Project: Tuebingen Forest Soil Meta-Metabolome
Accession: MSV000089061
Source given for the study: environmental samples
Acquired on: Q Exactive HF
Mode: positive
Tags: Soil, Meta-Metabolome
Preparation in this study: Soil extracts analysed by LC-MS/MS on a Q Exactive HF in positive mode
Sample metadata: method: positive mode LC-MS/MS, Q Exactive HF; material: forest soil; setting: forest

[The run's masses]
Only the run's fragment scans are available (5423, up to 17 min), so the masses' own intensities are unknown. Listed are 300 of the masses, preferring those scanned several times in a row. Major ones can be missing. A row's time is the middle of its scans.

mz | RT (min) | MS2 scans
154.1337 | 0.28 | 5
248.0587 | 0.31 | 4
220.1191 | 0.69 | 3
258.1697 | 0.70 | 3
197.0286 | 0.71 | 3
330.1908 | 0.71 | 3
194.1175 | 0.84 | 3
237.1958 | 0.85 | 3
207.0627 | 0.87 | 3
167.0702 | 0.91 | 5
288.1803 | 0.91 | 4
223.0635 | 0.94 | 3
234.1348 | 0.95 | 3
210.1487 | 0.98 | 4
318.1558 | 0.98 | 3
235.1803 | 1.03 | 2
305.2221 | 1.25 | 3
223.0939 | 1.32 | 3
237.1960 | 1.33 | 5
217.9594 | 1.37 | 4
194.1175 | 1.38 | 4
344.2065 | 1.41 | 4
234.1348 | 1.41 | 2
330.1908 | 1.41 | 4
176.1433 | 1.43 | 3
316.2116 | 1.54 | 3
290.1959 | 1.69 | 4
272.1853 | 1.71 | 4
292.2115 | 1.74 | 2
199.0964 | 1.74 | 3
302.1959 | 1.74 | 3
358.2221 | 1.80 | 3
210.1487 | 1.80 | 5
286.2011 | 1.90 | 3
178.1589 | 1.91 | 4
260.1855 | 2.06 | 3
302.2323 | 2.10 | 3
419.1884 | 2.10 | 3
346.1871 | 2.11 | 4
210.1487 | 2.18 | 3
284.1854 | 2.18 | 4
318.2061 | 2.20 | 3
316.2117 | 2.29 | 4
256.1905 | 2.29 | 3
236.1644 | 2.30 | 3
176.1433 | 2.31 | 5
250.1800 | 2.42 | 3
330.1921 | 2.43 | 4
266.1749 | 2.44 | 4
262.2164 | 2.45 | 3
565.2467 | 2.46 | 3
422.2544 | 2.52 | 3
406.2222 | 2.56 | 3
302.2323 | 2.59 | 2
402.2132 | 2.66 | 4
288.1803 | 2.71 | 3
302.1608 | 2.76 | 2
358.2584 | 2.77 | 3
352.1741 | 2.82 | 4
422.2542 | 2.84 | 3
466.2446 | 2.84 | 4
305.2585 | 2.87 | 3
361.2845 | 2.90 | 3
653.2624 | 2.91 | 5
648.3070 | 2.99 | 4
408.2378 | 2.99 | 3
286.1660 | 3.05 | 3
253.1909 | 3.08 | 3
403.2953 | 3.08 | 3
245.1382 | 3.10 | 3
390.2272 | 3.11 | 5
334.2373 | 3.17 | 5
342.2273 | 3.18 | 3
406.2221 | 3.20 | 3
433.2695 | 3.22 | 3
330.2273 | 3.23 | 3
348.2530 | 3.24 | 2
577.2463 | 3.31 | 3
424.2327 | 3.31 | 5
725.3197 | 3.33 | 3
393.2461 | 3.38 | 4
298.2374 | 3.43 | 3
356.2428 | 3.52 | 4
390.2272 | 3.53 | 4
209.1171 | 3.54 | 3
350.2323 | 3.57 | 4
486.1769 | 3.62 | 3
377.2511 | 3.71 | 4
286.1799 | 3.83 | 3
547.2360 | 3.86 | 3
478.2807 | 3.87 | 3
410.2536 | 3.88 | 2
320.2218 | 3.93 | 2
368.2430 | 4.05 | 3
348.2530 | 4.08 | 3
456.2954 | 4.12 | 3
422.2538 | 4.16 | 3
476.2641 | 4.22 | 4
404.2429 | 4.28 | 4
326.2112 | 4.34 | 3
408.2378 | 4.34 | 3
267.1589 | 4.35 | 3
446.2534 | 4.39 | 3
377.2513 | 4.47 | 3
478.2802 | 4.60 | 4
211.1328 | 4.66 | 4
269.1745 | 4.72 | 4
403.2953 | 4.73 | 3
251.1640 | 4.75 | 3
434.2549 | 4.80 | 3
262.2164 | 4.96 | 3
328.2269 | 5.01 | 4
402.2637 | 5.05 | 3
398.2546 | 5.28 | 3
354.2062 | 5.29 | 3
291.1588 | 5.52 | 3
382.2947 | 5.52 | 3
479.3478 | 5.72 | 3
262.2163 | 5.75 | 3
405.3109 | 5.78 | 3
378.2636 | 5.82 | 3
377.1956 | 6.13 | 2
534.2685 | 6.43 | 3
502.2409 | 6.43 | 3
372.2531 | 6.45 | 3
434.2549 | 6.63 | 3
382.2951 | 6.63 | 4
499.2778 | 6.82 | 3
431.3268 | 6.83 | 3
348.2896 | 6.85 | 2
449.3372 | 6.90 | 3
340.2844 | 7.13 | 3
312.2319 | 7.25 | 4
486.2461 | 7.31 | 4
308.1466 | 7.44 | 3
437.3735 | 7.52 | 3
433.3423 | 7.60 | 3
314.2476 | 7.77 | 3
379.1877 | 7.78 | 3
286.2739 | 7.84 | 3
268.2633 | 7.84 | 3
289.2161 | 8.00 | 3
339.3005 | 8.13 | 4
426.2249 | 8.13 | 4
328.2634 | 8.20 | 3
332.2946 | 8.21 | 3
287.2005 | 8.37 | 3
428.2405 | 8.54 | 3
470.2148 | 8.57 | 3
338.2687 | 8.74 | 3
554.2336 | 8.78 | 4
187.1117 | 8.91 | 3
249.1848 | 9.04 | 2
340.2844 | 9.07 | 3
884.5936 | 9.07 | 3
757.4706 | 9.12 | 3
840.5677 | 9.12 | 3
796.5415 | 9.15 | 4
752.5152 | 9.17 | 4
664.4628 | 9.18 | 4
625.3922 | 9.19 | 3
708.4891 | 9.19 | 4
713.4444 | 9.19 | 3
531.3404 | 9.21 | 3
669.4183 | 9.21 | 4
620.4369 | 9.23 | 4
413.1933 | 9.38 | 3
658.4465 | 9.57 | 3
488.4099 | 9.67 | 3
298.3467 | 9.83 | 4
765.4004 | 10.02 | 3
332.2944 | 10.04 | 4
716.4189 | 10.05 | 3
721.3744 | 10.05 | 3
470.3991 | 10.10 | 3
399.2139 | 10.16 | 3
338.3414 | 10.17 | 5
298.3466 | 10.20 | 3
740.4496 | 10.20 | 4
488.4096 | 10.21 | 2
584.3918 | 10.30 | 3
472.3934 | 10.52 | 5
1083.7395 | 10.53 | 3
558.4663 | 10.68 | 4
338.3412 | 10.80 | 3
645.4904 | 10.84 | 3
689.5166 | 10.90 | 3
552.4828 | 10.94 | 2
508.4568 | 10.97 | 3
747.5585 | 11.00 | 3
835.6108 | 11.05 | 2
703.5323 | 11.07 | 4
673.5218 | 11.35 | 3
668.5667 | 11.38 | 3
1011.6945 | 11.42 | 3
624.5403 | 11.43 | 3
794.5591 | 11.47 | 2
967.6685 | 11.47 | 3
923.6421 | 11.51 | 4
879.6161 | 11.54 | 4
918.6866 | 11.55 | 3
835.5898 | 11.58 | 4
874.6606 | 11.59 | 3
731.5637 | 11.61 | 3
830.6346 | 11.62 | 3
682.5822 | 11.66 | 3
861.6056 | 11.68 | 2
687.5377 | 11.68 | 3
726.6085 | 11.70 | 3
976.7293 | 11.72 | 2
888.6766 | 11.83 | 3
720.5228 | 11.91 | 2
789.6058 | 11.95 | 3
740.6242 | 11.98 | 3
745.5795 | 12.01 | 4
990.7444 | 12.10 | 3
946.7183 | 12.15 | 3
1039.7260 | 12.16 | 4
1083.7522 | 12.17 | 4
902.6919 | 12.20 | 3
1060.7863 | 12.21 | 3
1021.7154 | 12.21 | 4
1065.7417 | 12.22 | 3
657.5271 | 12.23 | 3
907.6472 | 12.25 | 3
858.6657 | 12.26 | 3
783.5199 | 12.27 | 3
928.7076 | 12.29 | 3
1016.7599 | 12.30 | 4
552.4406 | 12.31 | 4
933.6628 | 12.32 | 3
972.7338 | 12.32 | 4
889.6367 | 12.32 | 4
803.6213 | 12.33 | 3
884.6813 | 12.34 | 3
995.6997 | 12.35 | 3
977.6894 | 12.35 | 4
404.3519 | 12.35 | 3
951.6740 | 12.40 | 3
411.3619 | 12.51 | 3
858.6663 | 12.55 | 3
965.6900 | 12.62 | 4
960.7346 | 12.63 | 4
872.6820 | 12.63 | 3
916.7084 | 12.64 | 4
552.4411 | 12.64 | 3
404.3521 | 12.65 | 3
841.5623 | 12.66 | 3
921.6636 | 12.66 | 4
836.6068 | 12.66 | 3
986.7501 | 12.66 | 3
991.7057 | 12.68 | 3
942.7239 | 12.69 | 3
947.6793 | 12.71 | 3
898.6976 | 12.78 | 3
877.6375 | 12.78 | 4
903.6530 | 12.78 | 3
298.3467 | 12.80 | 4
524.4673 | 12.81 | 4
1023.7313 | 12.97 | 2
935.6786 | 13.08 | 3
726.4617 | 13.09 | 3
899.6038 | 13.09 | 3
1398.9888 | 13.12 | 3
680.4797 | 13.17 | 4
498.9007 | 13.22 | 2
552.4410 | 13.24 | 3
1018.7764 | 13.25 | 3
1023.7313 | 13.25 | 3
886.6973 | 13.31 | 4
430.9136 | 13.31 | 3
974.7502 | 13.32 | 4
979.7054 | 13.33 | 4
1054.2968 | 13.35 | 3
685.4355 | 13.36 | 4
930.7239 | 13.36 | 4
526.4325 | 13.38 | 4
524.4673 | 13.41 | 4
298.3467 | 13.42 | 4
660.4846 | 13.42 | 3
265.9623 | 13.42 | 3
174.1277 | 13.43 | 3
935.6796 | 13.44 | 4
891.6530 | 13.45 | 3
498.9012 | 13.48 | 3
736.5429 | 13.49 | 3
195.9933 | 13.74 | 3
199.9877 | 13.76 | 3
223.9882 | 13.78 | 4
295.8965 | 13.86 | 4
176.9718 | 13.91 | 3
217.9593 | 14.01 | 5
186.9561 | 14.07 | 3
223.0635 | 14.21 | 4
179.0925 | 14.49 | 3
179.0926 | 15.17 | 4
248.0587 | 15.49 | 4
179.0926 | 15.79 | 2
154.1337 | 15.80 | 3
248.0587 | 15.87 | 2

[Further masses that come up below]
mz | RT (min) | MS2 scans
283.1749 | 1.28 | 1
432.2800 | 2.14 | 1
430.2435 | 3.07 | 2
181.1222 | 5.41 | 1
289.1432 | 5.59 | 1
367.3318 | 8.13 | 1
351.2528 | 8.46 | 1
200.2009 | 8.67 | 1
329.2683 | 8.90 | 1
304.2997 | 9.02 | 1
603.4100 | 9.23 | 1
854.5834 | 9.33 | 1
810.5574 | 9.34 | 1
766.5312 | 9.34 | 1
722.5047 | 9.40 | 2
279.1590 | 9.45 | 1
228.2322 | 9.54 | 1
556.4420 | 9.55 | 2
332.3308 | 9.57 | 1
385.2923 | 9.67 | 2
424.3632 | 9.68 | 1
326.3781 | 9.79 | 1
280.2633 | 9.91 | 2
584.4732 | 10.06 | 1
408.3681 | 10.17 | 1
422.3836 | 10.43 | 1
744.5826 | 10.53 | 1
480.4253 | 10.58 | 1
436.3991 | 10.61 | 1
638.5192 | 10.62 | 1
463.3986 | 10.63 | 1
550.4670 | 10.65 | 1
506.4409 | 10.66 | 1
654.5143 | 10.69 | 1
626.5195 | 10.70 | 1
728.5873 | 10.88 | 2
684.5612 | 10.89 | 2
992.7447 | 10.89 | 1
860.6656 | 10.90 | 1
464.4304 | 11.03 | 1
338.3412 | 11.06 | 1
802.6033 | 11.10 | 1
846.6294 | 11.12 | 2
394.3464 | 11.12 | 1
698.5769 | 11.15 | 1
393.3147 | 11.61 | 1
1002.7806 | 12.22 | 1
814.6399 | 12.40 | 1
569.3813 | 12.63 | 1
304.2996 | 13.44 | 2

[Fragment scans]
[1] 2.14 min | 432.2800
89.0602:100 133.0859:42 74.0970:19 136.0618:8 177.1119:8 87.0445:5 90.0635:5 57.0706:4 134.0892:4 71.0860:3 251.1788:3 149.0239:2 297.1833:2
Likely Nonaethylene glycol, OCCOCCOCCOCCOCCOCCOCCOCCOCCO (C18H38O10, [M+NH4]+). (p = 0.84). Likely class: Organooxygen compounds.
Peaks: 57.0706: C4H9+ | 87.0445: C4H7O2+ | 89.0602: C4H9O2+ (*CCOCCO) | 177.1119: C8H17O4+ (*CCOCCOCCOCCO)
Ranked candidates for C18H38O10 [M+NH4]+: Nonaethylene glycol, OCCOCCOCCOCCOCCOCCOCCOCCOCCO (0.84) | not listed (0.16)

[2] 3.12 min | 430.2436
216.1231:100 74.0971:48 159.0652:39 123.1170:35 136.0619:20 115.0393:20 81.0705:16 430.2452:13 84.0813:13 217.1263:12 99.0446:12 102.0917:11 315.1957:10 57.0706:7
Likely COC(=O)CCC(=O)OCCN1C(C)(C)CC(OC(=O)CCC(=O)OC)CC1(C)C (C21H35NO8, [M+H]+). (p = 0.74).
Peaks: 57.0706: C4H9+ | 74.0971: C4H12N+ | 81.0705: C6H9+ | 84.0813: C5H10N+ tetrahydropyridinium (piperidine type) | 99.0446: C5H7O2+ | 102.0917: C5H12NO+ | 115.0393: C5H7O3+ (*C(=O)CCC(=O)OC) | 159.0652: C7H11O4+ (*CCOC(=O)CCC(=O)OC) | 216.1231: C10H18NO4+ | 315.1957: C20H27O3+ | 430.2452: C21H36NO8+ precursor
Ranked candidates for C21H35NO8 [M+H]+: COC(=O)CCC(=O)OCCN1C(C)(C)CC(OC(=O)CCC(=O)OC)CC1(C)C (0.74) | not listed (0.26)

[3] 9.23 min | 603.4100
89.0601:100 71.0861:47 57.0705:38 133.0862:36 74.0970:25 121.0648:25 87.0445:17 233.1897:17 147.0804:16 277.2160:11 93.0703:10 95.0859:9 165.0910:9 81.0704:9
[M+H]+ of C32H58O10; best candidate, uncertain: Igepal CA, CC(C)(C)CC(C)(C)c1ccc(OCCOCCOCCOCCOCCOCCOCCOCCOCCO)cc1. (p = 0.51). Likely class: Benzene and substituted derivatives.
Peaks: 57.0705: C4H9+ | 71.0861: C5H11+ | 81.0704: C6H9+ | 87.0445: C4H7O2+ | 89.0601: C4H9O2+ | 93.0703: C7H9+ | 95.0859: C7H11+ | 121.0648: C8H9O+ | 147.0804: C10H11O+ | 165.0910: C10H13O2+ | 233.1897: C16H25O+ | 277.2160: C18H29O2+
Ranked candidates for C32H58O10 [M+H]+: Igepal CA, CC(C)(C)CC(C)(C)c1ccc(OCCOCCOCCOCCOCCOCCOCCOCCOCCO)cc1 (0.51) | not listed (0.49)

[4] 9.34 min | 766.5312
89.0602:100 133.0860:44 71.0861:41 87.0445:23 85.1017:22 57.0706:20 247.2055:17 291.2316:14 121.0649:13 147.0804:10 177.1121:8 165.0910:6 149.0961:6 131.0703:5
[M+NH4]+ of C39H72O13; a weak lead is CCCCCCCCCc1ccc(OCCOCCOCCOCCOCCOCCOCCOCCOCCOCCOCCOCCO)cc1 or something close to it. (p = 0.52).
Peaks: 57.0706: C4H9+ | 71.0861: C5H11+ | 85.1017: C6H13+ | 87.0445: C4H7O2+ | 89.0602: C4H9O2+ | 121.0649: C8H9O+ | 131.0703: C6H11O3+ | 147.0804: C10H11O+ | 149.0961: C10H13O+ | 165.0910: C10H13O2+ | 177.1121: C8H17O4+ | 247.2055: C17H27O+ | 291.2316: C19H31O2+
Ranked candidates for C39H72O13 [M+NH4]+: CCCCCCCCCc1ccc(OCCOCCOCCOCCOCCOCCOCCOCCOCCOCCOCCOCCO)cc1 (0.33) | CCCCCCC(C)(C)c1ccc(OCCOCCOCCOCCOCCOCCOCCOCCOCCOCCOCCOCCO)cc1 (0.04) | not listed (0.63)

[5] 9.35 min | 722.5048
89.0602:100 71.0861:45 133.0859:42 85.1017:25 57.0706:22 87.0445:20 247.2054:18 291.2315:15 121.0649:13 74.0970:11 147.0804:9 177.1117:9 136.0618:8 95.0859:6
[M+NH4]+ of C37H68O12; a weak lead is CCCCCCCCCc1ccc(OCCOCCOCCOCCOCCOCCOCCOCCOCCOCCOCCO)cc1 or something close to it. (p = 0.52). Likely class: Phenol ethers.
Peaks: 57.0706: C4H9+ | 71.0861: C5H11+ | 85.1017: C6H13+ | 87.0445: C4H7O2+ | 89.0602: C4H9O2+ | 95.0859: C7H11+ | 121.0649: C8H9O+ | 147.0804: C10H11O+ | 177.1117: C8H17O4+ | 247.2054: C17H27O+ | 291.2315: C19H31O2+
Ranked candidates for C37H68O12 [M+NH4]+: CCCCCCCCCc1ccc(OCCOCCOCCOCCOCCOCCOCCOCCOCCOCCOCCO)cc1 (0.37) | CCCCCCC(C)(C)c1ccc(OCCOCCOCCOCCOCCOCCOCCOCCOCCOCCOCCO)cc1 (0.11) | CCC(C)CCC(CC)c1ccc(OCCOCCOCCOCCOCCOCCOCCOCCOCCOCCOCCO)cc1 (0.06) | not listed (0.46)

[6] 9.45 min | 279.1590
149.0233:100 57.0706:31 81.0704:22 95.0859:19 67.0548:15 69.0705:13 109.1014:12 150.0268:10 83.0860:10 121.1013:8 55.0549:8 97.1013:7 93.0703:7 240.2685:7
[M+H]+ of C16H22O4; a weak lead is Dibutyl phthalate, CCCCOC(=O)c1ccccc1C(=O)OCCCC or something close to it. (p = 0.65). Likely class: Benzene and substituted derivatives.
Peaks: 55.0549: C4H7+ | 57.0706: C4H9+ | 67.0548: C5H7+ | 69.0705: C5H9+ | 81.0704: C6H9+ loss of C10H14O4 | 83.0860: C6H11+ loss of C10H12O4 | 93.0703: C7H9+ loss of C9H14O4 | 95.0859: C7H11+ loss of C9H12O4 | 97.1013: C7H13+ loss of C9H10O4 | 109.1014: C8H13+ loss of C8H10O4 | 149.0233: C8H5O3+ loss of C8H18O

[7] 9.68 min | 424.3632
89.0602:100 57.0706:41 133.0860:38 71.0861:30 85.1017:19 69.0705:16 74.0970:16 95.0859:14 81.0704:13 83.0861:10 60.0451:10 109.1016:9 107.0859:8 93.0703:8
[M+NH4]+ of C22H46O6; a weak lead is Laureth-5, CCCCCCCCCCCCOCCOCCOCCOCCOCCO or something close to it. (p = 0.64). Likely class: Organooxygen compounds.
Peaks: 57.0706: C4H9+ | 69.0705: C5H9+ | 71.0861: C5H11+ | 81.0704: C6H9+ | 83.0861: C6H11+ | 85.1017: C6H13+ | 93.0703: C7H9+ | 95.0859: C7H11+ | 107.0859: C8H11+ | 109.1016: C8H13+

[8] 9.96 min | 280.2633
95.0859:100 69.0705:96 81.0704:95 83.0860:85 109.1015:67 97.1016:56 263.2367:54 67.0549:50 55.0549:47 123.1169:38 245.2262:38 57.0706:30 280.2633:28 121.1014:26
Tentatively the lipid FA 18:2 amide (C18H33NO, [M+H]+). (p = 0.66).
Peaks: 55.0549: C4H7+ | 57.0706: C4H9+ | 67.0549: C5H7+ | 69.0705: C5H9+ | 81.0704: C6H9+ loss of C12H25NO | 83.0860: C6H11+ loss of C12H23NO | 95.0859: C7H11+ loss of C11H23NO | 97.1016: C7H13+ loss of C11H21NO | 109.1015: C8H13+ loss of C10H21NO | 245.2262: C18H29+ loss of H2O + NH3 | 263.2367: C18H31O+ loss of NH3 | 280.2633: C18H34NO+ precursor

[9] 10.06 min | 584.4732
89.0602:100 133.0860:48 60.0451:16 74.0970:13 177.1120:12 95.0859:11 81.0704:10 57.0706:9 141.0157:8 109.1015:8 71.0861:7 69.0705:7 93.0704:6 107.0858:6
[M+NH4]+ of C30H62O9; a weak lead is CCCCCCCCCCCCCCOCCOCCOCCOCCOCCOCCOCCOCCO or something close to it. (p = 0.59). Likely class: Organooxygen compounds.
Peaks: 57.0706: C4H9+ | 69.0705: C5H9+ | 71.0861: C5H11+ | 81.0704: C6H9+ | 89.0602: C4H9O2+ | 93.0704: C7H9+ | 95.0859: C7H11+ | 107.0858: C8H11+ | 109.1015: C8H13+ | 177.1120: C8H17O4+

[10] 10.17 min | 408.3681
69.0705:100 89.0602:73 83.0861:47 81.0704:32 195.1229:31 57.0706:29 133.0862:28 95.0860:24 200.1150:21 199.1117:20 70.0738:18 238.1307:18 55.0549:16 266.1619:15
[M+NH4]+ of C22H46O5; a weak lead is 2-[2-[2-(2-tetradecoxyethoxy)ethoxy]ethoxy]ethanol, CCCCCCCCCCCCCCOCCOCCOCCOCCO or something close to it. (p = 0.59). Likely class: Organooxygen compounds. A better scan would help confirm this.
Peaks: 55.0549: C4H7+ | 57.0706: C4H9+ | 69.0705: C5H9+ | 81.0704: C6H9+ | 83.0861: C6H11+ | 95.0860: C7H11+ | 195.1229: C8H19O5+

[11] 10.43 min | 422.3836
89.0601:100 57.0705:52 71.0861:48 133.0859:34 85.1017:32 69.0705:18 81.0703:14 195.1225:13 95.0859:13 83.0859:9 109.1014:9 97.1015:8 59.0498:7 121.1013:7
[M+NH4]+ of C23H48O5; a weak lead is 2-[2-[2-(2-pentadecoxyethoxy)ethoxy]ethoxy]ethanol, CCCCCCCCCCCCCCCOCCOCCOCCOCCO or something close to it. (p = 0.51). Likely class: Organooxygen compounds. A better scan would help confirm this.
Peaks: 57.0705: C4H9+ | 59.0498: C3H7O+ | 69.0705: C5H9+ | 71.0861: C5H11+ | 81.0703: C6H9+ | 83.0859: C6H11+ | 85.1017: C6H13+ | 95.0859: C7H11+ | 97.1015: C7H13+ | 109.1014: C8H13+ | 195.1225: C8H19O5+
Ranked candidates for C23H48O5 [M+NH4]+: 2-[2-[2-(2-pentadecoxyethoxy)ethoxy]ethoxy]ethanol, CCCCCCCCCCCCCCCOCCOCCOCCOCCO (0.31) | not listed (0.69)

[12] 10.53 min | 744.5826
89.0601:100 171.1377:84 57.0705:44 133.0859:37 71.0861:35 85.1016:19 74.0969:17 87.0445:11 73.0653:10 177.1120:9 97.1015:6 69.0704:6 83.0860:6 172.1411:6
[M+NH4]+ of C38H78O12; a weak lead is CCCCCCCCCCCCCCCCOCCOCCOCCOCCOCCOCCOCCOCCOCCOCCOCCO or something close to it. (p = 0.52). Likely class: Organooxygen compounds.
Peaks: 57.0705: C4H9+ | 69.0704: C5H9+ | 71.0861: C5H11+ | 73.0653: C4H9O+ | 83.0860: C6H11+ | 85.1016: C6H13+ | 87.0445: C4H7O2+ | 89.0601: C4H9O2+ | 97.1015: C7H13+ | 171.1377: C10H19O2+ | 177.1120: C8H17O4+
Ranked candidates for C38H78O12 [M+NH4]+: CCCCCCCCCCCCCCCCOCCOCCOCCOCCOCCOCCOCCOCCOCCOCCOCCO (0.44) | not listed (0.56)

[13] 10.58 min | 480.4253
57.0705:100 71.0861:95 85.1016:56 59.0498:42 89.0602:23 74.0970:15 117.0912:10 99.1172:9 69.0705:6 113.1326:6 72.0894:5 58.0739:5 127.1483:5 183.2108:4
[M+NH4]+ of C26H54O6; a weak lead is CCCCCCCCCCCCCOCC(C)OCC(C)OCC(C)OCCOCCO or something close to it. (p = 0.51). Likely class: Organooxygen compounds.
Peaks: 57.0705: C4H9+ | 59.0498: C3H7O+ | 69.0705: C5H9+ | 71.0861: C5H11+ | 85.1016: C6H13+ | 99.1172: C7H15+ | 113.1326: C8H17+ | 117.0912: C6H13O2+ | 127.1483: C9H19+ | 183.2108: C13H27+
Ranked candidates for C26H54O6 [M+NH4]+: CCCCCCCCCCCCCOCC(C)OCC(C)OCC(C)OCCOCCO (0.35) | CCCCCCCCCCCCCCOCC(C)OCC(C)OCCOCCOCCO (0.05) | not listed (0.60)

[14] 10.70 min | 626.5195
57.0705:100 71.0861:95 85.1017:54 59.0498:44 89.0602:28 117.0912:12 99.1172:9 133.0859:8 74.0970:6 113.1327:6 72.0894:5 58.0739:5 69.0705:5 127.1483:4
[M+NH4]+ of C33H68O9; a weak lead is CCCCCCCCCCCCCCOCC(C)OCC(C)OCC(C)OCCOCCOCCOCCOCCO or something close to it. (p = 0.51). Likely class: Organooxygen compounds.
Peaks: 57.0705: C4H9+ | 59.0498: C3H7O+ | 69.0705: C5H9+ | 71.0861: C5H11+ | 85.1017: C6H13+ | 99.1172: C7H15+ | 113.1327: C8H17+ | 117.0912: C6H13O2+ | 127.1483: C9H19+

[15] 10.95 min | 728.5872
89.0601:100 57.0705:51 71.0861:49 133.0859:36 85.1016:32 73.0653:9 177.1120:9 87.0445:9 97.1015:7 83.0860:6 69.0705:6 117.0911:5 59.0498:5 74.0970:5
[M+NH4]+ of C38H78O11; a weak lead is CCCCCCCCCCCCCCCCCCOCCOCCOCCOCCOCCOCCOCCOCCOCCOCCO or something close to it. (p = 0.69). Likely class: Organooxygen compounds.
Peaks: 57.0705: C4H9+ | 59.0498: C3H7O+ | 69.0705: C5H9+ | 71.0861: C5H11+ | 73.0653: C4H9O+ | 83.0860: C6H11+ | 85.1016: C6H13+ | 87.0445: C4H7O2+ | 97.1015: C7H13+ | 117.0911: C6H13O2+

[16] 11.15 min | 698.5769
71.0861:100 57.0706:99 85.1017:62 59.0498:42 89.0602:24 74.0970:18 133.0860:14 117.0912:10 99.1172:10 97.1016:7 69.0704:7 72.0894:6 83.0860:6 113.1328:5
[M+NH4]+ of C37H76O10; a weak lead is CCCCCCCCCCCCCCOCC(C)OCC(C)OCC(C)OCC(C)OCC(C)OCCOCCOCCOCCO or something close to it. (p = 0.52). Likely class: Organooxygen compounds.
Peaks: 57.0706: C4H9+ | 59.0498: C3H7O+ | 69.0704: C5H9+ | 71.0861: C5H11+ | 83.0860: C6H11+ | 85.1017: C6H13+ | 97.1016: C7H13+ | 99.1172: C7H15+ | 113.1328: C8H17+ | 117.0912: C6H13O2+

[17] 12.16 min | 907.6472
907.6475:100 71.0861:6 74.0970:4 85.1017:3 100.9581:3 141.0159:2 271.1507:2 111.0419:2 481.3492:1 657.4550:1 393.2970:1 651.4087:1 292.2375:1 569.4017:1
[M+Na]+ of C50H92O12; a weak lead is CCCCCCCCCCCCCCCC(=O)OCCOCCOCCOCCOCCOCCOCCOCCOCCOCCOc1ccc(CCCCCCCC)cc1 or something close to it. This ion alone may not settle the call. (p = 0.62).
Peaks: 71.0861: C5H11+ | 85.1017: C6H13+ | 111.0419: C4H8NaO2+ | 141.0159: C4H6NaO4+ | 393.2970: C22H42NaO4+ | 481.3492: C26H50NaO6+ | 569.4017: C30H58NaO8+ | 651.4087: C34H60NaO10+ | 657.4550: C34H66NaO10+ | 907.6475: C50H92NaO12+ precursor

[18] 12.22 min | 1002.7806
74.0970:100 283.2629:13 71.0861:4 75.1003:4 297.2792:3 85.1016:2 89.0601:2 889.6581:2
Tentatively the lipid Hex2Cer 44:1;O2 (C56H107NO13, [M+H]+). (p = 0.53).
Peaks: 71.0861: C5H11+ | 74.0970: C4H12N+ | 283.2629: C18H35O2+

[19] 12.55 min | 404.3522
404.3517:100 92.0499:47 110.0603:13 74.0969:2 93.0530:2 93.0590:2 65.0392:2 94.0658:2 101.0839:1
[M+H]+ of C26H45NO2; a weak lead is pyridin-3-ylmethyl icosanoate, CCCCCCCCCCCCCCCCCCCC(=O)OCc1cccnc1 or something close to it. (p = 0.51). Likely class: Pyridines and derivatives.
Peaks: 74.0969: C4H12N+ | 92.0499: C6H6N+ | 110.0603: C6H8NO+ | 404.3517: C26H46NO2+ precursor
Ranked candidates for C26H45NO2 [M+H]+: pyridin-3-ylmethyl icosanoate, CCCCCCCCCCCCCCCCCCCC(=O)OCc1cccnc1 (0.28) | not listed (0.72)

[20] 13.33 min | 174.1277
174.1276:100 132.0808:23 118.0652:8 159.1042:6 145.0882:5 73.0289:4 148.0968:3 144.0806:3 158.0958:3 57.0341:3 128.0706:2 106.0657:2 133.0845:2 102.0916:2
Likely 2,2,4-Trimethyl-1,2-dihydroquinoline, CC1=CC(C)(C)Nc2ccccc21 (C12H15N, [M+H]+). (p = 0.84). Likely class: Quinolines and derivatives.
Peaks: 106.0657: C7H8N+ loss of C5H8 | 118.0652: C8H8N+ loss of C4H8 | 132.0808: C9H10N+ loss of C3H6 | 144.0806: C10H10N+ loss of C2H6 | 158.0958: C11H12N+ loss of CH4 | 159.1042: C11H13N+• | 174.1276: C12H16N+ precursor
Ranked candidates for C12H15N [M+H]+: 2,2,4-Trimethyl-1,2-dihydroquinoline, CC1=CC(C)(C)Nc2ccccc21 (0.84) | not listed (0.16)

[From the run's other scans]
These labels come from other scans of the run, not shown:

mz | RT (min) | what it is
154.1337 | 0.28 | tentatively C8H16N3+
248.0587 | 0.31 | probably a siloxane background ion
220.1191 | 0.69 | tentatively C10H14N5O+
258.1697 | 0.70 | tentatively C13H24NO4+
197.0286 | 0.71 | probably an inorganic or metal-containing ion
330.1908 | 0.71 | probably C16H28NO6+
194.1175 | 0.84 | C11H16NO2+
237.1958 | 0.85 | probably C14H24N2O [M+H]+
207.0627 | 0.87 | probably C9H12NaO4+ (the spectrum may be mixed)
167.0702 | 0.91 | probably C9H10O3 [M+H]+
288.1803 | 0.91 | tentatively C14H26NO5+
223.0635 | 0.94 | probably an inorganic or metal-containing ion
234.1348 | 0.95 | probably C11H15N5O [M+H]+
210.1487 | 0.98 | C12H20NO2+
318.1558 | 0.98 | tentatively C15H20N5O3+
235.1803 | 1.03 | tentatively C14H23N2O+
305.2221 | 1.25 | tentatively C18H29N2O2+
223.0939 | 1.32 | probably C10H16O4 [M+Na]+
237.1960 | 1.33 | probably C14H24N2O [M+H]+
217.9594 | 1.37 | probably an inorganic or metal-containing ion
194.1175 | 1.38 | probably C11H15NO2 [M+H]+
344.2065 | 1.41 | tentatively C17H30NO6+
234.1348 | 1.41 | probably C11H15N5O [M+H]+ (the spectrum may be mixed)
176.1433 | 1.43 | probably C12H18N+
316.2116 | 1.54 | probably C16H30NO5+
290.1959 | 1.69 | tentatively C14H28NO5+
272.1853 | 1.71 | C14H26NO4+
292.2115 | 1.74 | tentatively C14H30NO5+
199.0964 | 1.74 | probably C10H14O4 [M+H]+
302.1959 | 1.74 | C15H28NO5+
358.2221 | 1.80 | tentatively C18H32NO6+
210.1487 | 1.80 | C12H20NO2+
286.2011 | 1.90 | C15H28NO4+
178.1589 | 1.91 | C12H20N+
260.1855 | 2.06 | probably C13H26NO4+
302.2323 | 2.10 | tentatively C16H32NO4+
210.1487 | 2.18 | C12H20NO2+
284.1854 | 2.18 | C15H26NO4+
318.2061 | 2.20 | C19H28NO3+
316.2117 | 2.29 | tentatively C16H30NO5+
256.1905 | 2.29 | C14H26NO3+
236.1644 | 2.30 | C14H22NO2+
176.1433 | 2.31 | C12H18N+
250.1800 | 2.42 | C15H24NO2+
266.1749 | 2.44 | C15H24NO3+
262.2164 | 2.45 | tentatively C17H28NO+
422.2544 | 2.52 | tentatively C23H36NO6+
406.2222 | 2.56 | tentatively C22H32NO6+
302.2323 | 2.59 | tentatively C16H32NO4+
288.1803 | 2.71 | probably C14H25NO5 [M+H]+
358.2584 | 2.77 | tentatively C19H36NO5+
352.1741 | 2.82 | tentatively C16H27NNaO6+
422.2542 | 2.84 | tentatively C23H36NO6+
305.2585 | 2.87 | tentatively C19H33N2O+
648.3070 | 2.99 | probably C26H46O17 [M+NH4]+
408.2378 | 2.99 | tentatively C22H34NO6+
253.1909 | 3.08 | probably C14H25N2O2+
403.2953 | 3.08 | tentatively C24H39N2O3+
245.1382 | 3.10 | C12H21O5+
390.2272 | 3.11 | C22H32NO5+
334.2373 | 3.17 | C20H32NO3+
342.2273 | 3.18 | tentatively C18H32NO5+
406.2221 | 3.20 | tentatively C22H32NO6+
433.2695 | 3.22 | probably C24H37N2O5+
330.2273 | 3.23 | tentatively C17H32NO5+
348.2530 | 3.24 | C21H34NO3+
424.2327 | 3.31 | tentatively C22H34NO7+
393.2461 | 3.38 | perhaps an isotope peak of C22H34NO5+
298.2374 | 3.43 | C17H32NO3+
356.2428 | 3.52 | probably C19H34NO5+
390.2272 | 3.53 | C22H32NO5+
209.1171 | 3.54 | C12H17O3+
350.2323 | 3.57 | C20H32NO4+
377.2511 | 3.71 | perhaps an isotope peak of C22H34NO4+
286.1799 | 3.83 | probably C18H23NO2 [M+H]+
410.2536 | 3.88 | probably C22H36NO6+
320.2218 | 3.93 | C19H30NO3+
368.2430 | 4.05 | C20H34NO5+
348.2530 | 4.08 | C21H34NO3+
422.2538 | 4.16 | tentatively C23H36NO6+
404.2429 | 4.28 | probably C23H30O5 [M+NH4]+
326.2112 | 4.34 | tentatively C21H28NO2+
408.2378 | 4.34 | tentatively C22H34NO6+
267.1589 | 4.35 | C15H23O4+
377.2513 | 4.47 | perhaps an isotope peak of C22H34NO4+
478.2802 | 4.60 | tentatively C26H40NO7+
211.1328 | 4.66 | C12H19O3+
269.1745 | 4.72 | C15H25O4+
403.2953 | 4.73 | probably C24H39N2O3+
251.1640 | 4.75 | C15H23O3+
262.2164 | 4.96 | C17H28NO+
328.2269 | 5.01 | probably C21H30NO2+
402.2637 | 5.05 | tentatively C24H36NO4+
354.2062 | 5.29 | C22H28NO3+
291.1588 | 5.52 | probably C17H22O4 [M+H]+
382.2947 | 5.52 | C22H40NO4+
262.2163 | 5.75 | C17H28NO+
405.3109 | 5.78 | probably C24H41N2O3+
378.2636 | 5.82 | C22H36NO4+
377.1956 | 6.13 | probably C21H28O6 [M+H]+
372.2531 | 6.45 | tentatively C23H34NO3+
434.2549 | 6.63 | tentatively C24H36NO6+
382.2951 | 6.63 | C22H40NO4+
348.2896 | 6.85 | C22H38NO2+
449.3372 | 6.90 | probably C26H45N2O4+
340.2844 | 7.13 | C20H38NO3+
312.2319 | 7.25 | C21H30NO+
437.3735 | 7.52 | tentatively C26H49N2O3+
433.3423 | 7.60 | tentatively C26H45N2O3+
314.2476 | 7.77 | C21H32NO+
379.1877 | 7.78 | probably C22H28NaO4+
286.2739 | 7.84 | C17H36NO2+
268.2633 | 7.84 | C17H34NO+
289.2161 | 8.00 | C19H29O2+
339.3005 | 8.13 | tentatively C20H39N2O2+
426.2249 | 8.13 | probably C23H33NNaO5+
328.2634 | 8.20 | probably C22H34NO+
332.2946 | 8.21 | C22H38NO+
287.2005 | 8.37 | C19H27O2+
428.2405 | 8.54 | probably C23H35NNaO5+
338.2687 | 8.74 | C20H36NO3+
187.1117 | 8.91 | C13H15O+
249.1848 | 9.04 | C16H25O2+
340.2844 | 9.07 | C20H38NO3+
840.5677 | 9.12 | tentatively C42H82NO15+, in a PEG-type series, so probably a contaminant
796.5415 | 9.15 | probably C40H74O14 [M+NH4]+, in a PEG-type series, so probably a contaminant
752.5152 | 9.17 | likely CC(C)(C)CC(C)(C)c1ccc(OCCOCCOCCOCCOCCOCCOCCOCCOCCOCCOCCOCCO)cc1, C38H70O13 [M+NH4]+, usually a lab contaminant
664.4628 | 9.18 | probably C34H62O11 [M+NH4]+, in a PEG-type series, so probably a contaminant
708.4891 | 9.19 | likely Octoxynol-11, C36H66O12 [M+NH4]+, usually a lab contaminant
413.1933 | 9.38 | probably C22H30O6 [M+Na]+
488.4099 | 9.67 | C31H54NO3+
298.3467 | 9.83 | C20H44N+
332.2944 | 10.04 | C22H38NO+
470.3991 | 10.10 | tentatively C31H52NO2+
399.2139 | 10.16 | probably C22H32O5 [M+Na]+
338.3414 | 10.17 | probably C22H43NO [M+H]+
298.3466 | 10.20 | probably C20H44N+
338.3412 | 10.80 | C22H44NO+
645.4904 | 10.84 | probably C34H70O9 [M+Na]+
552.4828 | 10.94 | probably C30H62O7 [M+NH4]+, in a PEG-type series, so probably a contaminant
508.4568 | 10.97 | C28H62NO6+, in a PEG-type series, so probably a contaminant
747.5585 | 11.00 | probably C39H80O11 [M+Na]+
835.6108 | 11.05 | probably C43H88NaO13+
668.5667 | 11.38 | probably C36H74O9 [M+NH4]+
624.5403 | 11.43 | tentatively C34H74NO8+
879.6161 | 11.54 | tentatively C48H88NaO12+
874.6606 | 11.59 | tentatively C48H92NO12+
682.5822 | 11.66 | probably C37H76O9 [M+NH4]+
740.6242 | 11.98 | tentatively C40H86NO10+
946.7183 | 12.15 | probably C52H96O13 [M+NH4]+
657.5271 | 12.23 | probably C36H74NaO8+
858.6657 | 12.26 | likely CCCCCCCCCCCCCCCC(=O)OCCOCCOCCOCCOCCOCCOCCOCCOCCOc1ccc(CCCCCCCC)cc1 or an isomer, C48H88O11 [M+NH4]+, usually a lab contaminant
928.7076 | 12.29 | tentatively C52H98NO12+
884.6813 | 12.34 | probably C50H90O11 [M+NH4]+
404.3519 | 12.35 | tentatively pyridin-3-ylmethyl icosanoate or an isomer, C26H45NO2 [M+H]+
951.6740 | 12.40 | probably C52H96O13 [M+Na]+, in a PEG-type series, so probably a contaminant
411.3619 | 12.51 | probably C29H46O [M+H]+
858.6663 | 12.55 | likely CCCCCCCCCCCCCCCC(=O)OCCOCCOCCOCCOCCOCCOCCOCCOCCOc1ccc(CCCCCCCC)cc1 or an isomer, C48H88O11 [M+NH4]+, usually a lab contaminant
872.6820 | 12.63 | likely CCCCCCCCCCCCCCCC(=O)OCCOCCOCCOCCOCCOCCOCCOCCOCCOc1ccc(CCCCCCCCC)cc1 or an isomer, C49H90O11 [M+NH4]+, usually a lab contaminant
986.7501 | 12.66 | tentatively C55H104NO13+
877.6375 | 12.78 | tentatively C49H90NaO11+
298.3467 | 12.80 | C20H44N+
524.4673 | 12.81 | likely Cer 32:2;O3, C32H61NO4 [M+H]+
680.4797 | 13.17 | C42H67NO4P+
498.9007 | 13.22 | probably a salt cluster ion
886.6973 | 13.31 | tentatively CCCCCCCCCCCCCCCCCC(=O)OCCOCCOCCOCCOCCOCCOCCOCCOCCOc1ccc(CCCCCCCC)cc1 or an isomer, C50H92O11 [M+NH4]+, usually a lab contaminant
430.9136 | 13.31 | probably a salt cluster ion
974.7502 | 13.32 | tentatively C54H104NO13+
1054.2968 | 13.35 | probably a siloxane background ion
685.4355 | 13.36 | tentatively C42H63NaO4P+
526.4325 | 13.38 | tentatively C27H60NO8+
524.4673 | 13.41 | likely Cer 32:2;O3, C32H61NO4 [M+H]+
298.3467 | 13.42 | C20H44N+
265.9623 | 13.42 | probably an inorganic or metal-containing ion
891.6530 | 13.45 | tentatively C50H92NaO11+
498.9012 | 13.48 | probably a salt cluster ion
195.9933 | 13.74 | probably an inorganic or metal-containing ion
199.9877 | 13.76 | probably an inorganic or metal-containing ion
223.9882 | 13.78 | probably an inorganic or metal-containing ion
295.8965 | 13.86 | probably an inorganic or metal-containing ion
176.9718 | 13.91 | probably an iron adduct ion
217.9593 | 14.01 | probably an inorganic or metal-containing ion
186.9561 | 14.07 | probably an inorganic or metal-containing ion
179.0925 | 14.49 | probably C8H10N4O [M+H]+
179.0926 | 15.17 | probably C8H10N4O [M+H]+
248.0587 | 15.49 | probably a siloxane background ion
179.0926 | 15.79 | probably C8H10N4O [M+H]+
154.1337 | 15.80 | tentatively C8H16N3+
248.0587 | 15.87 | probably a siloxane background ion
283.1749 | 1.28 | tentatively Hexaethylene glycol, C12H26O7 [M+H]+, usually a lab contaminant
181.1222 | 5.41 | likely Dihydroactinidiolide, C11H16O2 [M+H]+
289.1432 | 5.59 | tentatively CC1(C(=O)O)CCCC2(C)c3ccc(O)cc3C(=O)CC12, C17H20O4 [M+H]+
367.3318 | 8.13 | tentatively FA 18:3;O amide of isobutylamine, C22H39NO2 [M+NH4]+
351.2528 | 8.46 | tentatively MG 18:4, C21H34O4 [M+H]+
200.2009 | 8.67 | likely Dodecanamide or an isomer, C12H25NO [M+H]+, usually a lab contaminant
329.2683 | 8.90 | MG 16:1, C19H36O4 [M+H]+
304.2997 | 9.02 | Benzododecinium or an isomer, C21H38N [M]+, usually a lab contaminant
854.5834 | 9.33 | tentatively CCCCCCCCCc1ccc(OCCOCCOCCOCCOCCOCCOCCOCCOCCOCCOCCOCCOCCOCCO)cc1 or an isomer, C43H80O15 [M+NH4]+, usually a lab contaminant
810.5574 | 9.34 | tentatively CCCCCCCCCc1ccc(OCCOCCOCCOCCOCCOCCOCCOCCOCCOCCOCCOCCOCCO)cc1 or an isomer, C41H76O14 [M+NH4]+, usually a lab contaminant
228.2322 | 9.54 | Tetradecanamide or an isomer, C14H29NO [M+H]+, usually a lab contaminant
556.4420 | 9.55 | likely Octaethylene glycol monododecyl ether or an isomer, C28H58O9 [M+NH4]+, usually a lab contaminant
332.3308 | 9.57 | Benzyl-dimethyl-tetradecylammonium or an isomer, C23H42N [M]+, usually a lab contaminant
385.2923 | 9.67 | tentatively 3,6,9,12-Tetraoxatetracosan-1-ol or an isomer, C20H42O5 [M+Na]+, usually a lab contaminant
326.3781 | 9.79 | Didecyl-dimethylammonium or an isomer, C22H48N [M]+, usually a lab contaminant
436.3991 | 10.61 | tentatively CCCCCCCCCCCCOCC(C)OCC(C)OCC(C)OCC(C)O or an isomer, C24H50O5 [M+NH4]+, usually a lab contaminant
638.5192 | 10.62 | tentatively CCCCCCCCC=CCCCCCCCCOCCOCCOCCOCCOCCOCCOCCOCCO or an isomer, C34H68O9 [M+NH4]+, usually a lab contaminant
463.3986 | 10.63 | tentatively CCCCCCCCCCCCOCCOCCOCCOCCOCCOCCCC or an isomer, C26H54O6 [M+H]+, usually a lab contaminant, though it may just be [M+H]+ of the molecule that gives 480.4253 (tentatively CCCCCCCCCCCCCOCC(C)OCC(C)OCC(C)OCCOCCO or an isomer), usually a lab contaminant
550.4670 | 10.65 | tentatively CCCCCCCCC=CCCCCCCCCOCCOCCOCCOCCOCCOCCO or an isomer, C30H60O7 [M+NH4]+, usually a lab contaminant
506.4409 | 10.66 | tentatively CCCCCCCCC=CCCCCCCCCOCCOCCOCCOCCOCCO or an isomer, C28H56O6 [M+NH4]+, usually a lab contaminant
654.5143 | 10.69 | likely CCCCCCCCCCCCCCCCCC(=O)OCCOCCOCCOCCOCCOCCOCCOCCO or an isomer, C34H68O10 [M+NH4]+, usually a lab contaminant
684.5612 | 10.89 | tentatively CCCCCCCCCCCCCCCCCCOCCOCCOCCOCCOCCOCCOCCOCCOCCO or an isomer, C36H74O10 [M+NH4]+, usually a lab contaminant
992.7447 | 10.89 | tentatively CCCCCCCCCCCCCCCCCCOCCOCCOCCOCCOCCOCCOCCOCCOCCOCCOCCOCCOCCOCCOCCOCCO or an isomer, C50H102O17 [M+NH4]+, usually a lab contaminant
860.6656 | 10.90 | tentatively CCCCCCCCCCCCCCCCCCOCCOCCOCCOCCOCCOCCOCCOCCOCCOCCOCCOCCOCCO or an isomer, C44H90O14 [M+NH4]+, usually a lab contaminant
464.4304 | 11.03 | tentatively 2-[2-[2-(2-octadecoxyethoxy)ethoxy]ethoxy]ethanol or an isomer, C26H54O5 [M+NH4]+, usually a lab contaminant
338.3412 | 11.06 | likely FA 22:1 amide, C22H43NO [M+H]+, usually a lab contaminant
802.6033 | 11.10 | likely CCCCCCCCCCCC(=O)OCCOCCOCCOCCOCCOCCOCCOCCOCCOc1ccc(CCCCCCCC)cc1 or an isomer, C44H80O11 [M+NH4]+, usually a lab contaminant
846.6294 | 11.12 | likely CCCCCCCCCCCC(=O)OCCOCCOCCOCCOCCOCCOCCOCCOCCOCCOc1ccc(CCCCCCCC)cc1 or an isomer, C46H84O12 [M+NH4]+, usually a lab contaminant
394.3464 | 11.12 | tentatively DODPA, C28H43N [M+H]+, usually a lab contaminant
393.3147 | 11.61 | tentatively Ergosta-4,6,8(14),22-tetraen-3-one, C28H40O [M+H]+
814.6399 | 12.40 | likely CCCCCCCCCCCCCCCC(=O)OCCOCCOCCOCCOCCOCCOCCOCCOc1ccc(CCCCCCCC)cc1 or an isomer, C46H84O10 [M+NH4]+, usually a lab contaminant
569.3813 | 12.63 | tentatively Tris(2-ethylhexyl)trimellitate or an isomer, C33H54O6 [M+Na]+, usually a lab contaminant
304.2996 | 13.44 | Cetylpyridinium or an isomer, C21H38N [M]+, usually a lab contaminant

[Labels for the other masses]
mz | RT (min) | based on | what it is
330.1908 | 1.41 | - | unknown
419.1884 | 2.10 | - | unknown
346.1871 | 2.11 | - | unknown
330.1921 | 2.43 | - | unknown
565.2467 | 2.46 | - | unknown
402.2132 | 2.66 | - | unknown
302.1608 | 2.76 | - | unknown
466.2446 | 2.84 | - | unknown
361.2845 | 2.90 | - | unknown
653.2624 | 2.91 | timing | probably [M+Na]+ of the molecule that gives 648.3070 (C26H46O17)
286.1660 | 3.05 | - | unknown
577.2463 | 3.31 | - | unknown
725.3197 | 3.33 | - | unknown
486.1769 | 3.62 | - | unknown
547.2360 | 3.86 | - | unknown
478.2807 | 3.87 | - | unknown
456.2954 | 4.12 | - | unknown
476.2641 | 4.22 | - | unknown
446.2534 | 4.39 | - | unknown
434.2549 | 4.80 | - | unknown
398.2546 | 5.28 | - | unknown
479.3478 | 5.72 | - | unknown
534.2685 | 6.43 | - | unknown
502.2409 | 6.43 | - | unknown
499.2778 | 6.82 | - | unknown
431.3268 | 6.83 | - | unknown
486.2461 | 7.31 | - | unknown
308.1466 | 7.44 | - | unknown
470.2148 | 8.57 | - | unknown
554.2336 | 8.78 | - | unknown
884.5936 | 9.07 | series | likely a PEG-type polymer or detergent, in a series with steps of C2H4O
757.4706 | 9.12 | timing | probably [M+Na]+ of the molecule that gives 752.5152 (C38H70O13), usually a lab contaminant
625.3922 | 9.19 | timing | probably [M+Na]+ of the molecule that gives 603.4100 (tentatively Igepal CA), usually a lab contaminant
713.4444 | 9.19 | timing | probably [M+Na]+ of the molecule that gives 708.4891 (likely Octoxynol-11), usually a lab contaminant
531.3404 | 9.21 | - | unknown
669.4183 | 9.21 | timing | probably [M+Na]+ of the molecule that gives 664.4628 (C34H62O11), in a PEG-type series, so probably a contaminant
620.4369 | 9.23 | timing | probably [M+NH4]+ of the molecule that gives 603.4100 (tentatively Igepal CA), usually a lab contaminant
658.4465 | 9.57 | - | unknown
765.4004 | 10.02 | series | likely a PEG-type polymer or detergent, in a series with steps of C2H4O
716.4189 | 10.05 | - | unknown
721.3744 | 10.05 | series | likely a PEG-type polymer or detergent, in a series with steps of C2H4O
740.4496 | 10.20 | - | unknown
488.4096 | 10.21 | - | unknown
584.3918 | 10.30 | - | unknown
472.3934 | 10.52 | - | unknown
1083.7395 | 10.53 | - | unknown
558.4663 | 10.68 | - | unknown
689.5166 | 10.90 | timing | probably [M+Na]+ of the molecule that gives 684.5612 (C36H74O10), usually a lab contaminant
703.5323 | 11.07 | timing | probably [M+Na]+ of the molecule that gives 698.5769 (C37H76O10), usually a lab contaminant
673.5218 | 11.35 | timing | probably [M+Na]+ of the molecule that gives 668.5667 (C36H74O9)
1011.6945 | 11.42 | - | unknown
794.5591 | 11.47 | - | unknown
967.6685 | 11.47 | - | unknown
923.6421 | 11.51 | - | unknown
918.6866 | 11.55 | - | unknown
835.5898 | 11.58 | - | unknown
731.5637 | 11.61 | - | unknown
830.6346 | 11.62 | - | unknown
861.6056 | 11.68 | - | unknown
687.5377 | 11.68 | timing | probably [M+Na]+ of the molecule that gives 682.5822 (C37H76O9)
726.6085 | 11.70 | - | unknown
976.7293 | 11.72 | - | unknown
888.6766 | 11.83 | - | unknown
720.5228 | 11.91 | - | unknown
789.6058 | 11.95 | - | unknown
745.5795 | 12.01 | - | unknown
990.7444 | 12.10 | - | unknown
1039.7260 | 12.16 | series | likely a PEG-type polymer or detergent, in a series with steps of C2H4O
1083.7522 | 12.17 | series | likely a PEG-type polymer or detergent, in a series with steps of C2H4O
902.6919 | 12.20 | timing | probably [M+NH4]+ of the molecule that gives 907.6472 (C50H92O12), usually a lab contaminant
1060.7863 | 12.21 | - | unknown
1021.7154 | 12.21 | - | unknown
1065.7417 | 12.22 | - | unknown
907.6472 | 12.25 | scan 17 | tentatively CCCCCCCCCCCCCCCC(=O)OCCOCCOCCOCCOCCOCCOCCOCCOCCOCCOc1ccc(CCCCCCCC)cc1 or an isomer, C50H92O12 [M+Na]+, usually a lab contaminant
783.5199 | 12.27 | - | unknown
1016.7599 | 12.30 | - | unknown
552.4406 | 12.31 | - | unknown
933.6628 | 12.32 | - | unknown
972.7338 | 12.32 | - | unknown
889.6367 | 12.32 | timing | probably [M+Na]+ of the molecule that gives 884.6813 (C50H90O11)
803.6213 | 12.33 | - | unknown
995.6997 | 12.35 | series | likely a PEG-type polymer or detergent, in a series with steps of C2H4O
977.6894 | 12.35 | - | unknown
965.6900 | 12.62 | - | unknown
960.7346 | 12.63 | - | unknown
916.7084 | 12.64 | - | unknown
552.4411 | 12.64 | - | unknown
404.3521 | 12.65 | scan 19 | tentatively pyridin-3-ylmethyl icosanoate or an isomer, C26H45NO2 [M+H]+
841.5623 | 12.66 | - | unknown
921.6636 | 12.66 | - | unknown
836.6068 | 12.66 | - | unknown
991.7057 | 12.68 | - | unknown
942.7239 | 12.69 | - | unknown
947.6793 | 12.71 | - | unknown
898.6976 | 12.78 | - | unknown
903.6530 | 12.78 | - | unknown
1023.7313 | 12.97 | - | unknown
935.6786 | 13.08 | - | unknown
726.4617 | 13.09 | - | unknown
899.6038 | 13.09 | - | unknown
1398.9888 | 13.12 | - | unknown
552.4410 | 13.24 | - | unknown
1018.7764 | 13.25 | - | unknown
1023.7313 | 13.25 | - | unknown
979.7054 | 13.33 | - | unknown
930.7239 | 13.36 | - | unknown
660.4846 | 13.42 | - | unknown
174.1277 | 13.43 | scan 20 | likely 2,2,4-Trimethyl-1,2-dihydroquinoline, C12H15N [M+H]+, usually a lab contaminant
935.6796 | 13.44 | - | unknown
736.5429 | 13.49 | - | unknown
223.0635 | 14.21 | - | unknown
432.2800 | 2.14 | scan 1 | likely Nonaethylene glycol, C18H38O10 [M+NH4]+, usually a lab contaminant
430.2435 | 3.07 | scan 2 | likely COC(=O)CCC(=O)OCCN1C(C)(C)CC(OC(=O)CCC(=O)OC)CC1(C)C, C21H35NO8 [M+H]+, usually a lab contaminant
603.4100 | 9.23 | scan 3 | tentatively Igepal CA, C32H58O10 [M+H]+, usually a lab contaminant
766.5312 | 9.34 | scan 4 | tentatively CCCCCCCCCc1ccc(OCCOCCOCCOCCOCCOCCOCCOCCOCCOCCOCCOCCO)cc1 or an isomer, C39H72O13 [M+NH4]+, usually a lab contaminant
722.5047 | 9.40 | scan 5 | tentatively CCCCCCCCCc1ccc(OCCOCCOCCOCCOCCOCCOCCOCCOCCOCCOCCO)cc1 or an isomer, C37H68O12 [M+NH4]+, usually a lab contaminant
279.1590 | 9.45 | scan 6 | tentatively Dibutyl phthalate or an isomer, C16H22O4 [M+H]+, usually a lab contaminant
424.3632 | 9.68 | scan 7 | tentatively Laureth-5 or an isomer, C22H46O6 [M+NH4]+, usually a lab contaminant
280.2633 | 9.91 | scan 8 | tentatively FA 18:2 amide, C18H33NO [M+H]+
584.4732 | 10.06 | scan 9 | tentatively CCCCCCCCCCCCCCOCCOCCOCCOCCOCCOCCOCCOCCO or an isomer, C30H62O9 [M+NH4]+, usually a lab contaminant
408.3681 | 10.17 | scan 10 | tentatively 2-[2-[2-(2-tetradecoxyethoxy)ethoxy]ethoxy]ethanol or an isomer, C22H46O5 [M+NH4]+, usually a lab contaminant
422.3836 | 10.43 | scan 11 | tentatively 2-[2-[2-(2-pentadecoxyethoxy)ethoxy]ethoxy]ethanol or an isomer, C23H48O5 [M+NH4]+, usually a lab contaminant
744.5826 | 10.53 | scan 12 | tentatively CCCCCCCCCCCCCCCCOCCOCCOCCOCCOCCOCCOCCOCCOCCOCCOCCO or an isomer, C38H78O12 [M+NH4]+, usually a lab contaminant
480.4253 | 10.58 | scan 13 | tentatively CCCCCCCCCCCCCOCC(C)OCC(C)OCC(C)OCCOCCO or an isomer, C26H54O6 [M+NH4]+, usually a lab contaminant
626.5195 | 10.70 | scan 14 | tentatively CCCCCCCCCCCCCCOCC(C)OCC(C)OCC(C)OCCOCCOCCOCCOCCO or an isomer, C33H68O9 [M+NH4]+, usually a lab contaminant
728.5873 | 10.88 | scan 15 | tentatively CCCCCCCCCCCCCCCCCCOCCOCCOCCOCCOCCOCCOCCOCCOCCOCCO or an isomer, C38H78O11 [M+NH4]+, usually a lab contaminant
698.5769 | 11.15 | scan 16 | tentatively CCCCCCCCCCCCCCOCC(C)OCC(C)OCC(C)OCC(C)OCC(C)OCCOCCOCCOCCO or an isomer, C37H76O10 [M+NH4]+, usually a lab contaminant
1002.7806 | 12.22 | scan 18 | tentatively Hex2Cer 44:1;O2, C56H107NO13 [M+H]+

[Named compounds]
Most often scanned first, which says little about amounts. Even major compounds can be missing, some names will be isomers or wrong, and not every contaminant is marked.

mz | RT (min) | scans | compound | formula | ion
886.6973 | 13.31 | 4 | tentatively CCCCCCCCCCCCCCCCCC(=O)OCCOCCOCCOCCOCCOCCOCCOCCOCCOc1ccc(CCCCCCCC)cc1 or an isomer, usually a lab contaminant | C50H92O11 | [M+NH4]+
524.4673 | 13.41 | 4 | likely Cer 32:2;O3 | C32H61NO4 | [M+H]+
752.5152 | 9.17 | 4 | likely CC(C)(C)CC(C)(C)c1ccc(OCCOCCOCCOCCOCCOCCOCCOCCOCCOCCOCCOCCO)cc1, usually a lab contaminant | C38H70O13 | [M+NH4]+
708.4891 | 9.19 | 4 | likely Octoxynol-11, usually a lab contaminant | C36H66O12 | [M+NH4]+
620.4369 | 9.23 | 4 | tentatively Igepal CA, usually a lab contaminant | C32H58O10 | probably [M+NH4]+
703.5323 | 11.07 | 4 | tentatively CCCCCCCCCCCCCCOCC(C)OCC(C)OCC(C)OCC(C)OCC(C)OCCOCCOCCOCCO or an isomer, usually a lab contaminant | C37H76O10 | probably [M+Na]+
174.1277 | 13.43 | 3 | likely 2,2,4-Trimethyl-1,2-dihydroquinoline, usually a lab contaminant | C12H15N | [M+H]+
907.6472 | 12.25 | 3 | tentatively CCCCCCCCCCCCCCCC(=O)OCCOCCOCCOCCOCCOCCOCCOCCOCCOCCOc1ccc(CCCCCCCC)cc1 or an isomer, usually a lab contaminant | C50H92O12 | [M+Na]+
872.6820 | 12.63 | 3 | likely CCCCCCCCCCCCCCCC(=O)OCCOCCOCCOCCOCCOCCOCCOCCOCCOc1ccc(CCCCCCCCC)cc1 or an isomer, usually a lab contaminant | C49H90O11 | [M+NH4]+
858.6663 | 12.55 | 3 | likely CCCCCCCCCCCCCCCC(=O)OCCOCCOCCOCCOCCOCCOCCOCCOCCOc1ccc(CCCCCCCC)cc1 or an isomer, usually a lab contaminant | C48H88O11 | [M+NH4]+
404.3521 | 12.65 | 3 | tentatively pyridin-3-ylmethyl icosanoate or an isomer | C26H45NO2 | [M+H]+
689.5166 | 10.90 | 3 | tentatively CCCCCCCCCCCCCCCCCCOCCOCCOCCOCCOCCOCCOCCOCCOCCO or an isomer, usually a lab contaminant | C36H74O10 | probably [M+Na]+
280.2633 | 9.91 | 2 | tentatively FA 18:2 amide | C18H33NO | [M+H]+
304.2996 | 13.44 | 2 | Cetylpyridinium or an isomer, usually a lab contaminant | C21H38N | [M]+
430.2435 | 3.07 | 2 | likely COC(=O)CCC(=O)OCCN1C(C)(C)CC(OC(=O)CCC(=O)OC)CC1(C)C, usually a lab contaminant | C21H35NO8 | [M+H]+
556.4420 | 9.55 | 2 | likely Octaethylene glycol monododecyl ether or an isomer, usually a lab contaminant | C28H58O9 | [M+NH4]+
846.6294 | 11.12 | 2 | likely CCCCCCCCCCCC(=O)OCCOCCOCCOCCOCCOCCOCCOCCOCCOCCOc1ccc(CCCCCCCC)cc1 or an isomer, usually a lab contaminant | C46H84O12 | [M+NH4]+
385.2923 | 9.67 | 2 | tentatively 3,6,9,12-Tetraoxatetracosan-1-ol or an isomer, usually a lab contaminant | C20H42O5 | [M+Na]+
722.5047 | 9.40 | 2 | tentatively CCCCCCCCCc1ccc(OCCOCCOCCOCCOCCOCCOCCOCCOCCOCCOCCO)cc1 or an isomer, usually a lab contaminant | C37H68O12 | [M+NH4]+
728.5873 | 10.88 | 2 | tentatively CCCCCCCCCCCCCCCCCCOCCOCCOCCOCCOCCOCCOCCOCCOCCOCCO or an isomer, usually a lab contaminant | C38H78O11 | [M+NH4]+
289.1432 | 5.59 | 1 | tentatively CC1(C(=O)O)CCCC2(C)c3ccc(O)cc3C(=O)CC12 | C17H20O4 | [M+H]+
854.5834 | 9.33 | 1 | tentatively CCCCCCCCCc1ccc(OCCOCCOCCOCCOCCOCCOCCOCCOCCOCCOCCOCCOCCOCCO)cc1 or an isomer, usually a lab contaminant | C43H80O15 | [M+NH4]+
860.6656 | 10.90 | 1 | tentatively CCCCCCCCCCCCCCCCCCOCCOCCOCCOCCOCCOCCOCCOCCOCCOCCOCCOCCOCCO or an isomer, usually a lab contaminant | C44H90O14 | [M+NH4]+
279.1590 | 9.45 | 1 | tentatively Dibutyl phthalate or an isomer, usually a lab contaminant | C16H22O4 | [M+H]+
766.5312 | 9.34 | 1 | tentatively CCCCCCCCCc1ccc(OCCOCCOCCOCCOCCOCCOCCOCCOCCOCCOCCOCCO)cc1 or an isomer, usually a lab contaminant | C39H72O13 | [M+NH4]+
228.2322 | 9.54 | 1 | Tetradecanamide or an isomer, usually a lab contaminant | C14H29NO | [M+H]+
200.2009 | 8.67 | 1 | likely Dodecanamide or an isomer, usually a lab contaminant | C12H25NO | [M+H]+
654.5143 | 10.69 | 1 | likely CCCCCCCCCCCCCCCCCC(=O)OCCOCCOCCOCCOCCOCCOCCOCCO or an isomer, usually a lab contaminant | C34H68O10 | [M+NH4]+
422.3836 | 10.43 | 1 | tentatively 2-[2-[2-(2-pentadecoxyethoxy)ethoxy]ethoxy]ethanol or an isomer, usually a lab contaminant | C23H48O5 | [M+NH4]+
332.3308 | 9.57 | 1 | Benzyl-dimethyl-tetradecylammonium or an isomer, usually a lab contaminant | C23H42N | [M]+
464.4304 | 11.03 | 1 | tentatively 2-[2-[2-(2-octadecoxyethoxy)ethoxy]ethoxy]ethanol or an isomer, usually a lab contaminant | C26H54O5 | [M+NH4]+
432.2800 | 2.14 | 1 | likely Nonaethylene glycol, usually a lab contaminant | C18H38O10 | [M+NH4]+
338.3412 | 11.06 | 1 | likely FA 22:1 amide, usually a lab contaminant | C22H43NO | [M+H]+
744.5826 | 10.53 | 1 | tentatively CCCCCCCCCCCCCCCCOCCOCCOCCOCCOCCOCCOCCOCCOCCOCCOCCO or an isomer, usually a lab contaminant | C38H78O12 | [M+NH4]+
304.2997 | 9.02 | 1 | Benzododecinium or an isomer, usually a lab contaminant | C21H38N | [M]+
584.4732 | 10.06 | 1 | tentatively CCCCCCCCCCCCCCOCCOCCOCCOCCOCCOCCOCCOCCO or an isomer, usually a lab contaminant | C30H62O9 | [M+NH4]+
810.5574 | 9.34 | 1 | tentatively CCCCCCCCCc1ccc(OCCOCCOCCOCCOCCOCCOCCOCCOCCOCCOCCOCCOCCO)cc1 or an isomer, usually a lab contaminant | C41H76O14 | [M+NH4]+
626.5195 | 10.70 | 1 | tentatively CCCCCCCCCCCCCCOCC(C)OCC(C)OCC(C)OCCOCCOCCOCCOCCO or an isomer, usually a lab contaminant | C33H68O9 | [M+NH4]+
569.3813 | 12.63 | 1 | tentatively Tris(2-ethylhexyl)trimellitate or an isomer, usually a lab contaminant | C33H54O6 | [M+Na]+
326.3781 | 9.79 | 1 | Didecyl-dimethylammonium or an isomer, usually a lab contaminant | C22H48N | [M]+
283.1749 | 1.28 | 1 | tentatively Hexaethylene glycol, usually a lab contaminant | C12H26O7 | [M+H]+
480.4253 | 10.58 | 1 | tentatively CCCCCCCCCCCCCOCC(C)OCC(C)OCC(C)OCCOCCO or an isomer, usually a lab contaminant | C26H54O6 | [M+NH4]+
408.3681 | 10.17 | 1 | tentatively 2-[2-[2-(2-tetradecoxyethoxy)ethoxy]ethoxy]ethanol or an isomer, usually a lab contaminant | C22H46O5 | [M+NH4]+
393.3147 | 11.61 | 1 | tentatively Ergosta-4,6,8(14),22-tetraen-3-one | C28H40O | [M+H]+
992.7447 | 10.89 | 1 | tentatively CCCCCCCCCCCCCCCCCCOCCOCCOCCOCCOCCOCCOCCOCCOCCOCCOCCOCCOCCOCCOCCOCCO or an isomer, usually a lab contaminant | C50H102O17 | [M+NH4]+
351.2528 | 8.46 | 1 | tentatively MG 18:4 | C21H34O4 | [M+H]+
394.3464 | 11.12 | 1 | tentatively DODPA, usually a lab contaminant | C28H43N | [M+H]+
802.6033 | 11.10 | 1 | likely CCCCCCCCCCCC(=O)OCCOCCOCCOCCOCCOCCOCCOCCOCCOc1ccc(CCCCCCCC)cc1 or an isomer, usually a lab contaminant | C44H80O11 | [M+NH4]+
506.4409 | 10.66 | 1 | tentatively CCCCCCCCC=CCCCCCCCCOCCOCCOCCOCCOCCO or an isomer, usually a lab contaminant | C28H56O6 | [M+NH4]+
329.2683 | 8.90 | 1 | MG 16:1 | C19H36O4 | [M+H]+
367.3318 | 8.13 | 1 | tentatively FA 18:3;O amide of isobutylamine | C22H39NO2 | [M+NH4]+
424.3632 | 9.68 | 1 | tentatively Laureth-5 or an isomer, usually a lab contaminant | C22H46O6 | [M+NH4]+
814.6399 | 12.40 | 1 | likely CCCCCCCCCCCCCCCC(=O)OCCOCCOCCOCCOCCOCCOCCOCCOc1ccc(CCCCCCCC)cc1 or an isomer, usually a lab contaminant | C46H84O10 | [M+NH4]+
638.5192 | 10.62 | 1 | tentatively CCCCCCCCC=CCCCCCCCCOCCOCCOCCOCCOCCOCCOCCOCCO or an isomer, usually a lab contaminant | C34H68O9 | [M+NH4]+
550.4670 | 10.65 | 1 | tentatively CCCCCCCCC=CCCCCCCCCOCCOCCOCCOCCOCCOCCO or an isomer, usually a lab contaminant | C30H60O7 | [M+NH4]+
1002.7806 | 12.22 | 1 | tentatively Hex2Cer 44:1;O2 | C56H107NO13 | [M+H]+
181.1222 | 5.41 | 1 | likely Dihydroactinidiolide | C11H16O2 | [M+H]+
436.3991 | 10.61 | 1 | tentatively CCCCCCCCCCCCOCC(C)OCC(C)OCC(C)OCC(C)O or an isomer, usually a lab contaminant | C24H50O5 | [M+NH4]+